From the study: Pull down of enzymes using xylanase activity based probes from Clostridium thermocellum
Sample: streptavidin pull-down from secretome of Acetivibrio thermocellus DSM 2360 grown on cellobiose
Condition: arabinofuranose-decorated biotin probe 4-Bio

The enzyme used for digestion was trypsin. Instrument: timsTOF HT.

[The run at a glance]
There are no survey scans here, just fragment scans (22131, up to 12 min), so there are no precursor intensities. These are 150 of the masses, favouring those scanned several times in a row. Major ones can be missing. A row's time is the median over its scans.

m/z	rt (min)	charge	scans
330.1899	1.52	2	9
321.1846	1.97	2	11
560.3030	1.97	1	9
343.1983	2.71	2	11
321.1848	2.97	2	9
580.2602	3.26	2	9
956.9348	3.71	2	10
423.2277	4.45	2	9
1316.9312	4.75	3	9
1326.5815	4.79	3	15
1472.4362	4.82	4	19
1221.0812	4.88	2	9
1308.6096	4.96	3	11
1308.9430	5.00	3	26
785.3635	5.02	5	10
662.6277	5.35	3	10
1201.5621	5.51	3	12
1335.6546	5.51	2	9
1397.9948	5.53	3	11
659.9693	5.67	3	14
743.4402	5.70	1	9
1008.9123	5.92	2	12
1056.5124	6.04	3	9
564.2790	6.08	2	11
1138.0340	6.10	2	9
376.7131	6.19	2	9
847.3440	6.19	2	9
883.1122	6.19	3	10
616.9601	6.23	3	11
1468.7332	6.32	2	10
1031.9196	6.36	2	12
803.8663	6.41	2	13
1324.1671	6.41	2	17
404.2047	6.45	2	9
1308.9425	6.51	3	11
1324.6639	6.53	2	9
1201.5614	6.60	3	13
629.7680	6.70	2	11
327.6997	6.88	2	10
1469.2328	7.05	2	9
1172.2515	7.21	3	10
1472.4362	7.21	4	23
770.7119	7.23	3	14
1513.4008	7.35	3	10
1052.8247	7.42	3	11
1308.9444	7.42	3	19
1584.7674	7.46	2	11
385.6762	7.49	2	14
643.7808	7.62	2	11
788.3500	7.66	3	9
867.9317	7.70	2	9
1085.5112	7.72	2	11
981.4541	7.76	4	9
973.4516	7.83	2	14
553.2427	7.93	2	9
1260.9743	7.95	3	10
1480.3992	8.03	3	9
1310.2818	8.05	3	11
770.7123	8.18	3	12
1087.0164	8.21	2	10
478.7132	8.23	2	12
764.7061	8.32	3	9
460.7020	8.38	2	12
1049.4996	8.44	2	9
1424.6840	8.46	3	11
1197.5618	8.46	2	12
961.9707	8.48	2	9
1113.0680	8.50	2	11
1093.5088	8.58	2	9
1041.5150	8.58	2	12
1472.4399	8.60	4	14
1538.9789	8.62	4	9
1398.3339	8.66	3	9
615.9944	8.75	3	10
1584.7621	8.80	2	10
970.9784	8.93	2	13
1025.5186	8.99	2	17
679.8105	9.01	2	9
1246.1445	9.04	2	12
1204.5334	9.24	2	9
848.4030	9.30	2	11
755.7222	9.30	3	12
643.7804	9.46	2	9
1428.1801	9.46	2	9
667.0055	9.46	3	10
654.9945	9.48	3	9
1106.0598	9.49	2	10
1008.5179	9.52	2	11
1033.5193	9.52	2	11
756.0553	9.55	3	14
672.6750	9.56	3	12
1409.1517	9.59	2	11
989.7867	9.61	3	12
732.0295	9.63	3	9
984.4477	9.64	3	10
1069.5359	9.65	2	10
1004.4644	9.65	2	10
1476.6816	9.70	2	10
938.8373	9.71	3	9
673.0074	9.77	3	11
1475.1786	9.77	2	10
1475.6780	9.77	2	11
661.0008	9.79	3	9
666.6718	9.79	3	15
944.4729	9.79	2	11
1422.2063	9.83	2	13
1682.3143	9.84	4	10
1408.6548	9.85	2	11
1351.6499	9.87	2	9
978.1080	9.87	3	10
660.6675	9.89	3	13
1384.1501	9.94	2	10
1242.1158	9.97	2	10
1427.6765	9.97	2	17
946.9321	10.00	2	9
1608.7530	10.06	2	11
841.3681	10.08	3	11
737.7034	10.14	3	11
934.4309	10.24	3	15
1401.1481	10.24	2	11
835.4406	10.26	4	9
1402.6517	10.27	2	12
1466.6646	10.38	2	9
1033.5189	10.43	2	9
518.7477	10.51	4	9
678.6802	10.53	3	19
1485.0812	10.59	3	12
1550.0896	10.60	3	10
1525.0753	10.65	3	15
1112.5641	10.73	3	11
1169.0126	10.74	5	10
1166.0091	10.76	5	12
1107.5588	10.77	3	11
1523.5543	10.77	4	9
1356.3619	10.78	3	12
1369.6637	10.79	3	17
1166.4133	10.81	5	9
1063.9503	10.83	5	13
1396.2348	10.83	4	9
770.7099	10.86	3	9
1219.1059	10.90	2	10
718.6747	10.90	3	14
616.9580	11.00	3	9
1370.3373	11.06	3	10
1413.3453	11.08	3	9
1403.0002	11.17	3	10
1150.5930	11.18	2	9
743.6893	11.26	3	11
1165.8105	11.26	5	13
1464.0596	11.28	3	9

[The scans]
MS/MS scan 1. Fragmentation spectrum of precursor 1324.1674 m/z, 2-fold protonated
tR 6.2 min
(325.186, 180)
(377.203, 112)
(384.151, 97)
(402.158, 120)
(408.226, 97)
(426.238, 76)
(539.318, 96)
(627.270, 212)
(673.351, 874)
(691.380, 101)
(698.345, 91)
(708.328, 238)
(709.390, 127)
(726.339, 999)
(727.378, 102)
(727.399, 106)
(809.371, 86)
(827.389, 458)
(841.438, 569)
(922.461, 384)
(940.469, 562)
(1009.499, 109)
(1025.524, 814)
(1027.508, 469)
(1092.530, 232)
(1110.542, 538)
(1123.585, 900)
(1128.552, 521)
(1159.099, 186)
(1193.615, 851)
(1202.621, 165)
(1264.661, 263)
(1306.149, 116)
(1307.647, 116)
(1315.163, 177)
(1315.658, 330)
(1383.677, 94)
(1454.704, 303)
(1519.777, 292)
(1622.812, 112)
Hits:
  DGASAPQVTLSTPSAAPAPSPAPAQETK (confidence 99%)
From: Biotin/lipoyl attachment domain-containing protein (Cthe_0700, A3DDA6)
Assigned peaks: 377.203: y3 +ETK, 673.351: y6 +PAQ, 841.438: y8 +PA, 1025.524: y10 +PS, 1193.615: y12 +PA, 1264.661: y13 +A, 1519.777: y16 +PSA, 1123.585: y23++, 1159.099: y24++ +A, 1202.621: y25++ +S, 402.158: b5, 627.270: b7 +PQ, 726.339: b8 +V, 827.389: b9 +T, 940.469: b10 +L, 1027.508: b11 +S, 1128.552: b12 +T, 1383.677: b15 +PSA, 1454.704: b16 +A, 1622.812: b18 +PA, 384.151: b5-H2O, 708.328: b8-H2O, 809.371: b9-H2O, 922.461: b10-H2O, 1009.499: b11-H2O, 1110.542: b12-H2O, 698.345: a8, 1315.163: precursor-H2O++, 1315.658: precursor-NH3++, 325.186: internal PQV, 539.318: internal PQVTL

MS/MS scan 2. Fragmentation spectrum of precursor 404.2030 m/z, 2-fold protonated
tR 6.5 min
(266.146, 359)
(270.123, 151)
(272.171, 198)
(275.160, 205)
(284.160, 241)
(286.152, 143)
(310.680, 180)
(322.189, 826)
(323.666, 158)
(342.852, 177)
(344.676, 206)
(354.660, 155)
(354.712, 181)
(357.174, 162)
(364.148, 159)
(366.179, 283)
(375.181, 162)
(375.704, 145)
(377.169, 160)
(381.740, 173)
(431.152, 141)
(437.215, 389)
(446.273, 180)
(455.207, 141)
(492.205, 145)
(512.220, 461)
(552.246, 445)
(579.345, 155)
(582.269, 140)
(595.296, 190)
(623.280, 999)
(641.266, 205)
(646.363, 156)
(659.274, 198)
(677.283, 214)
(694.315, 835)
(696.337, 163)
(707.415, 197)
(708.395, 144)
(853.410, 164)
Hits:
  LAADDFR (confidence 99%)
From: Keratin, type I cytoskeletal 10 (KRT10, P13645, Homo sapiens) (or a close relative), a common contaminant
Assigned peaks: 322.189: y2 +FR, 437.215: y3 +D, 552.246: y4 +D, 623.280: y5 +A, 694.315: y6 +A, 677.283: y6-NH3

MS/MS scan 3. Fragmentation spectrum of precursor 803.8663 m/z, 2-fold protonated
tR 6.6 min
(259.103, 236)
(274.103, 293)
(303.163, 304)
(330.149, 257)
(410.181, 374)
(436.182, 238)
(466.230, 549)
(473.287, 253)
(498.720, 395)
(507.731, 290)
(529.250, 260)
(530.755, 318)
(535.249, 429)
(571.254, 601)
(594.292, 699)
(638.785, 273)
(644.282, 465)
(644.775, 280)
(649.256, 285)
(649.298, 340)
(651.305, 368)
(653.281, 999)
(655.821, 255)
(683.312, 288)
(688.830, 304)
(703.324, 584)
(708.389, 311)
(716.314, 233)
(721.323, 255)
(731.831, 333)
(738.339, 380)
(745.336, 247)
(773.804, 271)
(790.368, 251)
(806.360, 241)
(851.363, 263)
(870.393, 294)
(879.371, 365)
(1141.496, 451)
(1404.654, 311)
Hits:
  NAHSATTWSGQYVGGA (confidence 90%)
From: Streptavidin (P22629, Streptomyces avidinii), a common contaminant
Assigned peaks: 303.163: y4, 466.230: y5 +Y, 594.292: y6 +Q, 651.305: y7 +G, 738.339: y8 +S, 410.181: b4, 683.312: b7 +ATT, 1141.496: b11, 571.254: b11++, 721.323: y8-NH3, 851.363: b8-H2O, 498.720: b10-NH3++, 644.282: b12-NH3++, 436.182: internal SGQY

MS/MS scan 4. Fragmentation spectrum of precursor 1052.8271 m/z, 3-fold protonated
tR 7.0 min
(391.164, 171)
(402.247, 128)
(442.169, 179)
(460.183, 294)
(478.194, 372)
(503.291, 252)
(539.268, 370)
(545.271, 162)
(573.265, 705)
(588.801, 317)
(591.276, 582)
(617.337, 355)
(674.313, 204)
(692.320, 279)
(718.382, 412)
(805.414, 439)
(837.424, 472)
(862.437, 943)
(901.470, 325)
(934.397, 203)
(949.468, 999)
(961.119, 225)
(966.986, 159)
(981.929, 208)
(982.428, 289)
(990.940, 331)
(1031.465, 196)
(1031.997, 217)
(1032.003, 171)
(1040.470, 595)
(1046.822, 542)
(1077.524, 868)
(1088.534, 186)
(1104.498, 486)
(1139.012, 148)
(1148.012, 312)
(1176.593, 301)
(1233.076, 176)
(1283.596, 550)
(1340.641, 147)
Hits:
  EFNSITC[Carbamidomethyl]ENEMKPDATLVQSGSTNTNIR (confidence 99%)
From: Beta-xylanase (Cthe_0912, A3DDW7)
Assigned peaks: 402.247: y3 +NIR, 503.291: y4 +T, 617.337: y5 +N, 718.382: y6 +T, 805.414: y7 +S, 862.437: y8 +G, 949.468: y9 +S, 1077.524: y10 +Q, 539.268: y10++, 1176.593: y11 +V, 588.801: y11++, 837.424: y16++, 901.470: y17++ +K, 966.986: y18++ +M, 1088.534: y20++ +NE, 1233.076: y22++ +C[Carbamidomethyl]E, 1283.596: y23++ +T, 391.164: b3 +EFN, 478.194: b4 +S, 591.276: b5 +I, 692.320: b6 +T, 934.397: b16++, 990.940: b17++ +L, 1040.470: b18++ +V, 1104.498: b19++ +Q, 1148.012: b20++ +S, 460.183: b4-H2O, 573.265: b5-H2O, 674.313: b6-H2O, 981.929: b17-H2O++, 982.428: b17-NH3++, 1031.465: b18-H2O++, 1139.012: b20-H2O++, 1046.822: precursor-H2O+++

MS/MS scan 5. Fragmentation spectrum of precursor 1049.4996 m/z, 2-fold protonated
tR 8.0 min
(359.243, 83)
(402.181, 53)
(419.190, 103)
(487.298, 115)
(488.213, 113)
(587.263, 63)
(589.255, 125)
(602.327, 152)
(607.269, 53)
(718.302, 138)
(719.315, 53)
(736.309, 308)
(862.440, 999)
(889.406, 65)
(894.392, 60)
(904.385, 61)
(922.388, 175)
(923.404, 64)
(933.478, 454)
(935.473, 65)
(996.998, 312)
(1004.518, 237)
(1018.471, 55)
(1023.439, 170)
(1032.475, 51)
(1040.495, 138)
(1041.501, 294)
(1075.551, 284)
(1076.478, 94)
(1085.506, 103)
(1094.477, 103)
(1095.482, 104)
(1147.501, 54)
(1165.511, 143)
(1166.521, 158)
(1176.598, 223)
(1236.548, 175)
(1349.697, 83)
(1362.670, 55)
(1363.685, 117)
Hits:
  GPYTSTEWTAAAPYDQIAR (confidence 99%)
From: Carbohydrate binding family 6 (Cthe_2193, A3DHG6)
Assigned peaks: 359.243: y3 +IAR, 487.298: y4 +Q, 602.327: y5 +D, 862.440: y7 +PY, 933.478: y8 +A, 1004.518: y9 +A, 1075.551: y10 +A, 1176.598: y11 +T, 1362.670: y12 +W, 419.190: b4, 607.269: b6 +ST, 736.309: b7 +E, 922.388: b8 +W, 1023.439: b9 +T, 1094.477: b10 +A, 1165.511: b11 +A, 1236.548: b12 +A, 488.213: b5-H2O, 589.255: b6-H2O, 718.302: b7-H2O, 904.385: b8-H2O, 1076.478: b10-H2O, 1147.501: b11-H2O, 894.392: a8, 1040.495: precursor-H2O++, 1095.482: b10 13C, 1166.521: b11 13C

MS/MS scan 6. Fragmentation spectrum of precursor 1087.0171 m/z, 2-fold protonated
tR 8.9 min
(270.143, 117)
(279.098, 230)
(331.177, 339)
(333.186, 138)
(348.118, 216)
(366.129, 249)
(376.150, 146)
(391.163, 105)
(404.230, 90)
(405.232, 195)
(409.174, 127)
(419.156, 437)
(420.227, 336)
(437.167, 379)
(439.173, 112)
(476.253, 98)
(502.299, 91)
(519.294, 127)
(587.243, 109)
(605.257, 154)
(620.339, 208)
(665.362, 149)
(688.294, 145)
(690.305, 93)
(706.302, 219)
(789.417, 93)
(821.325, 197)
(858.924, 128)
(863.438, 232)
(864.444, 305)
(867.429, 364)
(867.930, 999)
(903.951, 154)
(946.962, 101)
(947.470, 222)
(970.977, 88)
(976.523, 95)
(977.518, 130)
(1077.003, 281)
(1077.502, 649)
Hits:
  FSLQLQYNDGAGDVYQNIK (confidence 60%)
  something else (confidence 40%)
From: Beta-xylanase (Cthe_1838, A3DGI0), if the peptide is right
Assigned peaks: 502.299: y4, 665.362: y5 +Y, 476.253: b4, 863.438: b7-NH3

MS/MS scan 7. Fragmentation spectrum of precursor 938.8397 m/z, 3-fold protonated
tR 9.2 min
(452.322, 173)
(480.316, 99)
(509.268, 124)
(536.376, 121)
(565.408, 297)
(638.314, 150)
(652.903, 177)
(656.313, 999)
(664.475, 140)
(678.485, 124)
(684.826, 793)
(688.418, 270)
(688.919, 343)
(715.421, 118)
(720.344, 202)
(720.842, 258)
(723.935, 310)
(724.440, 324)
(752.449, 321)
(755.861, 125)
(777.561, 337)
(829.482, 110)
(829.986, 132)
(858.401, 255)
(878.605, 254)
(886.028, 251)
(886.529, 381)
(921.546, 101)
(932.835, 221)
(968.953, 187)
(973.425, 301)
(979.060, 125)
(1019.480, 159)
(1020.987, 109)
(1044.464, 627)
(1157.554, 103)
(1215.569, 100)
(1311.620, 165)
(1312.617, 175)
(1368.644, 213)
Hits:
  IKPLIIVTPNTNAAGPGIADGYENFTK (confidence 99%)
From: Endo-1,4-beta-xylanase Z (xynZ, P10478)
Assigned peaks: 509.268: y4, 638.314: y5 +E, 858.401: y7 +GY, 973.425: y8 +D, 1044.464: y9 +A, 1157.554: y10 +I, 1311.620: y12 +PG, 656.313: y12++, 1368.644: y13 +G, 684.826: y13++, 720.344: y14++ +A, 755.861: y15++ +A, 968.953: y19++, 1019.480: y20++ +T, 452.322: b4, 565.408: b5 +I, 678.485: b6 +I, 777.561: b7 +V, 878.605: b8 +T, 652.903: b12++, 688.418: b13++ +A, 723.935: b14++ +A, 752.449: b15++ +G, 829.482: b17++ +PG, 886.028: b18++ +I, 921.546: b19++ +A, 979.060: b20++ +D, 715.421: b14-NH3++, 932.835: precursor-H2O+++, 536.376: internal PLIIV, 688.919: b13++ 13C, 720.842: y14++ 13C, 724.440: b14++ 13C, 829.986: b17++ 13C, 886.529: b18++ 13C, 1312.617: y12 13C

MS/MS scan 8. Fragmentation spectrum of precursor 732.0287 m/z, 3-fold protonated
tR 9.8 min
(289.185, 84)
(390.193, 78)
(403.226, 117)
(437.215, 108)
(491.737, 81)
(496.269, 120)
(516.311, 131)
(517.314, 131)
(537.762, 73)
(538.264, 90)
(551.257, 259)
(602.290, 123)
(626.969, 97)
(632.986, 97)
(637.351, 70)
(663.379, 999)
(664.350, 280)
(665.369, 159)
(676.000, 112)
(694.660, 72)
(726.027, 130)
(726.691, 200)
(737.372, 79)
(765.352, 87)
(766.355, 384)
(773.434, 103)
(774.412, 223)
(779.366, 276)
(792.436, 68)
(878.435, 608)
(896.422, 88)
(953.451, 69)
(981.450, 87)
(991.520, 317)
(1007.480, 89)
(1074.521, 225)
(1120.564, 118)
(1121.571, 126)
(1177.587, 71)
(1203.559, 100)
Hits:
  LGEHNIDVLEGN[Ammonia-loss]EQFINAAK (confidence 50%)
  LGEHNIDVLEGNEQ[Ammonia-loss]FINAAK (confidence 25%)
  something else (confidence 25%)
Too few site-determining ions to place the modification firmly.
From: Trypsin (P00761, Sus scrofa), a common contaminant, if the peptide is right
Assigned peaks for the first candidate: 289.185: y3 +AAK, 403.226: y4 +N, 516.311: y5 +I, 663.379: y6 +F, 1074.521: y10, 537.762: y10++, 1203.559: y11 +E, 602.290: y11++, 437.215: b4, 551.257: b5 +N, 664.350: b6 +I, 779.366: b7 +D, 390.193: b7++, 878.435: b8 +V, 991.520: b9 +L, 496.269: b9++, 1120.564: b10 +E, 1177.587: b11 +G, 766.355: b14++ +N[Ammonia-loss]EQ, 896.422: b16++ +FI, 953.451: b17++ +N, 774.412: y7-NH3, 726.027: precursor-H2O+++, 538.264: y10++ 13C, 1121.571: b10 13C

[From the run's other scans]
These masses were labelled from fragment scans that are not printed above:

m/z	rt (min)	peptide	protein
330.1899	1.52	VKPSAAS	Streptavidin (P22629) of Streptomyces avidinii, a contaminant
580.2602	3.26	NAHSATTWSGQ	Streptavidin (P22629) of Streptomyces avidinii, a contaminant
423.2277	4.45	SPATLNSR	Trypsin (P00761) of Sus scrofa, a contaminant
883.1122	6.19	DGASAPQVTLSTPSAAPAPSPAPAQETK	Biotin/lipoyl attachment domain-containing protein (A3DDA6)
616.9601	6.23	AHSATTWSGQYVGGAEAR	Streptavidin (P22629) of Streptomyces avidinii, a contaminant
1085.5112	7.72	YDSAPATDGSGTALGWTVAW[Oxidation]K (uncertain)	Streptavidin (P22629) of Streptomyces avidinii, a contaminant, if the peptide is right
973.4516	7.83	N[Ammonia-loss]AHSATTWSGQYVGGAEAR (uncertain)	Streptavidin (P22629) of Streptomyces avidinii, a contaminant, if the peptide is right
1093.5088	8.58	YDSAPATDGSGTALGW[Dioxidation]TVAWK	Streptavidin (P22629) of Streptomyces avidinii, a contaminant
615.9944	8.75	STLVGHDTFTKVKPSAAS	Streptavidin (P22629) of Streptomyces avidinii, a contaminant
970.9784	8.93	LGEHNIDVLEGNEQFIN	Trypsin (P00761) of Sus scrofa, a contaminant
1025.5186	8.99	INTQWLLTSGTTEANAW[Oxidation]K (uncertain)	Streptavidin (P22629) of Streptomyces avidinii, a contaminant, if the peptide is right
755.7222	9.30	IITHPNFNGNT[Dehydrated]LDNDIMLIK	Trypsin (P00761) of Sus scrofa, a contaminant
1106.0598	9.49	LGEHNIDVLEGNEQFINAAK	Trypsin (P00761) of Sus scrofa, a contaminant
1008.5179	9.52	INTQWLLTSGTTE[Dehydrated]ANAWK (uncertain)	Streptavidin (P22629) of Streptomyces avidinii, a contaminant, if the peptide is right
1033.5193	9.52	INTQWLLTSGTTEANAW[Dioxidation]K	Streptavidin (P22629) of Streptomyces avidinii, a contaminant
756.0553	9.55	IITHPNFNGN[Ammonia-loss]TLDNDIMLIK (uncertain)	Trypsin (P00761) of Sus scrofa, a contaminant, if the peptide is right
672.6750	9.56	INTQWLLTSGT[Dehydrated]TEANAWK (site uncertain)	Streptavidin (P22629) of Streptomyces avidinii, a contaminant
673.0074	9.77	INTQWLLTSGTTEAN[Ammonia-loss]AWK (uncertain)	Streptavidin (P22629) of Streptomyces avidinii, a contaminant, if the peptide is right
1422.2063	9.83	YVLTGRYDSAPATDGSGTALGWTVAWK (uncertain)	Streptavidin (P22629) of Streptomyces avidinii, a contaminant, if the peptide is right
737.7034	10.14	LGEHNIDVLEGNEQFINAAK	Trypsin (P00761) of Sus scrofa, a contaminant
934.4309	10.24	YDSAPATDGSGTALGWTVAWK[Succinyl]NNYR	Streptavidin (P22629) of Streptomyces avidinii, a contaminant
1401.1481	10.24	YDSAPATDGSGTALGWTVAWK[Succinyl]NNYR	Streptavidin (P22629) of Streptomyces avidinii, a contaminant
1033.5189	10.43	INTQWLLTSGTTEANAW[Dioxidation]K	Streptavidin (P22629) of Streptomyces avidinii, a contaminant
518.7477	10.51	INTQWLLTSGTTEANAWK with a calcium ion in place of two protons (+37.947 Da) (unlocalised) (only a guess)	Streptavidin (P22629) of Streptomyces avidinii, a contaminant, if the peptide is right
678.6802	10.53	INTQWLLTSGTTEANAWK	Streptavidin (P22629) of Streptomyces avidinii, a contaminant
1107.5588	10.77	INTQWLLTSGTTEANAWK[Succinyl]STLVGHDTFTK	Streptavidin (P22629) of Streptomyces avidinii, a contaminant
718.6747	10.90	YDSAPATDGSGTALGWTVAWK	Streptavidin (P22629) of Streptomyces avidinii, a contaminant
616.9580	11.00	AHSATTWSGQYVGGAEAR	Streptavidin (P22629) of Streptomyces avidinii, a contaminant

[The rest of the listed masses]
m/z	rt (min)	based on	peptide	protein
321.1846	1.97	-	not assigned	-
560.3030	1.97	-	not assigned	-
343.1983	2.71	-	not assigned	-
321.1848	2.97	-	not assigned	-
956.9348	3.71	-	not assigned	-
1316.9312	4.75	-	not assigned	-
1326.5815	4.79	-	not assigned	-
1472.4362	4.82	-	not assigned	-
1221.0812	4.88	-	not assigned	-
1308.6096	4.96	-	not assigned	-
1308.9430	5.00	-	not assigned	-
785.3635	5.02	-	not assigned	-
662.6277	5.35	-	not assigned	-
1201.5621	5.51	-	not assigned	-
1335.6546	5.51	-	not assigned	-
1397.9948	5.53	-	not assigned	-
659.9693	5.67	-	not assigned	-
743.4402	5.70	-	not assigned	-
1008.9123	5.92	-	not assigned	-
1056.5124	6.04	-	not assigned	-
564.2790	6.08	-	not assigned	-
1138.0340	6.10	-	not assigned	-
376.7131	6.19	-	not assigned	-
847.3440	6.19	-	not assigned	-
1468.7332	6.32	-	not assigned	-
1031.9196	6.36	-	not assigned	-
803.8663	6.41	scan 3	NAHSATTWSGQYVGGA	Streptavidin (P22629) of Streptomyces avidinii, a contaminant
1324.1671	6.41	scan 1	DGASAPQVTLSTPSAAPAPSPAPAQETK	Biotin/lipoyl attachment domain-containing protein (A3DDA6)
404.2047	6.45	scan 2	LAADDFR	KRT10 of Homo sapiens (or a close relative), a contaminant
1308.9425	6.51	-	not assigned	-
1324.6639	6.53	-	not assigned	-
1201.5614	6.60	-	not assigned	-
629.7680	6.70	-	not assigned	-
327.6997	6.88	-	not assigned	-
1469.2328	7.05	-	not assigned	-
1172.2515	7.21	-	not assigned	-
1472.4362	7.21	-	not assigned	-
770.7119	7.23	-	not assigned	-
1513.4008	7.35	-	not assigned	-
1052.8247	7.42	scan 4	EFNSITC[Carbamidomethyl]ENEMKPDATLVQSGSTNTNIR	Beta-xylanase (A3DDW7)
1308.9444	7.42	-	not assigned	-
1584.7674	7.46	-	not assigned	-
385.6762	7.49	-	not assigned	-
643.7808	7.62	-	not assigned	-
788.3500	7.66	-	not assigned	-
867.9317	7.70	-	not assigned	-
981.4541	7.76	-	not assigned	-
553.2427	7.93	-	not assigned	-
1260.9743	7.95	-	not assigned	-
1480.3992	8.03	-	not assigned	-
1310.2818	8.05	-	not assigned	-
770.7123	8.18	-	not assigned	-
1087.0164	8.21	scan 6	FSLQLQYNDGAGDVYQNIK (uncertain)	Beta-xylanase (A3DGI0), if the peptide is right
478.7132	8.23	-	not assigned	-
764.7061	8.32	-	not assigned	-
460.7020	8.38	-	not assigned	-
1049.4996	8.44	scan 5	GPYTSTEWTAAAPYDQIAR	Carbohydrate binding family 6 (A3DHG6)
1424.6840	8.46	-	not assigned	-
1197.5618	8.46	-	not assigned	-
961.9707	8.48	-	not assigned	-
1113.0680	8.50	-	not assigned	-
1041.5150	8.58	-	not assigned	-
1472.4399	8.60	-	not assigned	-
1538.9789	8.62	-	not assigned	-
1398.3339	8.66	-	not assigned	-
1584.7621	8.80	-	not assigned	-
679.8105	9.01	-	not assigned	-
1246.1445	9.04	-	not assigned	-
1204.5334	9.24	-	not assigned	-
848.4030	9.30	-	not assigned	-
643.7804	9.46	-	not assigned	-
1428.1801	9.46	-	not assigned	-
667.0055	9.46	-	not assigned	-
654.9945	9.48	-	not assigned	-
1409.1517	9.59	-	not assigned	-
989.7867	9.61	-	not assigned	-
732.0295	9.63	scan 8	LGEHNIDVLEGN[Ammonia-loss]EQFINAAK (uncertain)	Trypsin (P00761) of Sus scrofa, a contaminant, if the peptide is right
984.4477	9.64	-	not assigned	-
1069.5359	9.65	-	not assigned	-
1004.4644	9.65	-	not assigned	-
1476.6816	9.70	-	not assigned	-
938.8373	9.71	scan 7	IKPLIIVTPNTNAAGPGIADGYENFTK	xynZ
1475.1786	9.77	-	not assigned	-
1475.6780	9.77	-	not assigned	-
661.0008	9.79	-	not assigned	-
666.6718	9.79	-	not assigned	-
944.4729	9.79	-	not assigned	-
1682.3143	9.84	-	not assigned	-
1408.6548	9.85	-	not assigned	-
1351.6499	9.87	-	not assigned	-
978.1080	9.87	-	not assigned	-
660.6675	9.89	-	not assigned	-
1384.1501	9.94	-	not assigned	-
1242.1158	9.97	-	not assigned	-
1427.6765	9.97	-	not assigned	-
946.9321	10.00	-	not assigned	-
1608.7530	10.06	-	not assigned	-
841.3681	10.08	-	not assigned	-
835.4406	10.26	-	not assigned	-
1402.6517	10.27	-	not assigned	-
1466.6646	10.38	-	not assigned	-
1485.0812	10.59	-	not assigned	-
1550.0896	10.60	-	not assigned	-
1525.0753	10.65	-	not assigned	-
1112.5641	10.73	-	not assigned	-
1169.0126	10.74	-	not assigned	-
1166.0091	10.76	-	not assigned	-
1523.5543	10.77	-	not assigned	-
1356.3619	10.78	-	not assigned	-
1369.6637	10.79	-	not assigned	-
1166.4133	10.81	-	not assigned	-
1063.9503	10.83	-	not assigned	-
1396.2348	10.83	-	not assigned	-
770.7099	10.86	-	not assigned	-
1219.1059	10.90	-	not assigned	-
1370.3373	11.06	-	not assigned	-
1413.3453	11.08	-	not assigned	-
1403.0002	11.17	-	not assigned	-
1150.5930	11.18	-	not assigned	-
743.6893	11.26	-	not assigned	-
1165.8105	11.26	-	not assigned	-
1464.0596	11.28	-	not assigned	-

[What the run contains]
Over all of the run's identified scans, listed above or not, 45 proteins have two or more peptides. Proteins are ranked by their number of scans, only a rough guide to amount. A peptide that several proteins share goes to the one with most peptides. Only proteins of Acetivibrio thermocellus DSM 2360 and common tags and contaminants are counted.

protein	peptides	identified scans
Streptavidin (P22629, Streptomyces avidinii), a common contaminant	62	1425
Trypsin (P00761, Sus scrofa), a common contaminant	42	413
Endo-1,4-beta-xylanase Z (xynZ, P10478)	58	227
Beta-xylanase (Cthe_0912, A3DDW7)	52	183
Keratin, type I cytoskeletal 10 (KRT10, P13645, Homo sapiens), a common contaminant	24	95
Keratin, type II cytoskeletal 1 (KRT1, P04264, Homo sapiens), a common contaminant	31	87
Biotin/lipoyl attachment domain-containing protein (Cthe_0700, A3DDA6)	19	80
Carbohydrate binding family 6 (Cthe_2193, A3DHG6)	28	77
Beta-xylanase (Cthe_1838, A3DGI0)	28	69
Extracellular solute-binding protein family 1 (Cthe_1020, A3DE73)	24	59
Periplasmic binding protein/LacI transcriptional regulator (Cthe_0393, A3DCF2)	17	58
Keratin, type II cytoskeletal 2 epidermal (KRT2, P35908, Homo sapiens), a common contaminant	26	54
Beta-xylanase (Cthe_2590, A3DIL1)	14	25
Lipoprotein (Cthe_1555, A3DFQ2)	12	20
Aldehyde-alcohol dehydrogenase (Cthe_0423, A3DCI2)	13	16
Keratin, type I cytoskeletal 9 (KRT9, P35527, Homo sapiens), a common contaminant	7	12
Ig domain protein (Cthe_2348, A3DHX1)	10	10
Alcohol dehydrogenase GroES domain protein (Cthe_0388, A3DCE7)	7	10
Copper amine oxidase-like domain-containing protein (Cthe_1912, A3DGQ2)	5	10
Keratin, type II cytoskeletal 5 (KRT5, P13647, Homo sapiens), a common contaminant	8	8
PpiC-type peptidyl-prolyl cis-trans isomerase (Cthe_0555, A3DCW2)	7	7
Iron-containing alcohol dehydrogenase (Cthe_0394, A3DCF3)	5	6
Carbohydrate-binding CenC domain protein (Cthe_2805, A3DJ75)	5	5
Phosphoenolpyruvate carboxykinase [GTP] (pckG, A3DJE3)	4	4
Endoglucanase A (celA, A3DC29)	4	4
Flotillin-like protein FloA (floA, A3DDR3)	4	4
Carbohydrate binding family 6 (Cthe_3012, A3DJS9)	4	4
Alkyl hydroperoxide reductase C (Cthe_1965, A3DGV4)	4	4
Fructose-bisphosphate aldolase (Cthe_0349, A3DCA8)	3	4
Dermcidin (DCD, P81605, Homo sapiens), a common contaminant	2	4
Carbohydrate binding family 25 (Cthe_3163, A3DK79)	2	4
Translation initiation factor IF-2 (infB, A3DE44)	3	3
Keratin, type I cytoskeletal 14 (KRT14, P02533, Homo sapiens), a common contaminant	3	3
Uncharacterized protein (Cthe_2806, A3DJ76)	3	3
Chaperone protein DnaK (dnaK, A3DF25)	2	3
Triosephosphate isomerase (tpiA, A3DBQ1)	2	2
Desmoglein-1 (DSG1, Q02413, Homo sapiens), a common contaminant	2	2
Hornerin (HRNR, Q86YZ3, Homo sapiens), a common contaminant	2	2
NADH dehydrogenase (Quinone) (Cthe_0429, A3DCI8)	2	2
Protein translocase subunit SecD (secD, A3DDV9)	2	2
Lipoprotein (Cthe_1098, A3DEF1)	2	2
Inner-membrane translocator (Cthe_0392, A3DCF1)	2	2
Aminoglycoside phosphotransferase (Cthe_0424, A3DCI3)	2	2
Lipoprotein (Cthe_1828, A3DGH0)	2	2
Uncharacterized protein (Cthe_1372, A3DF75)	2	2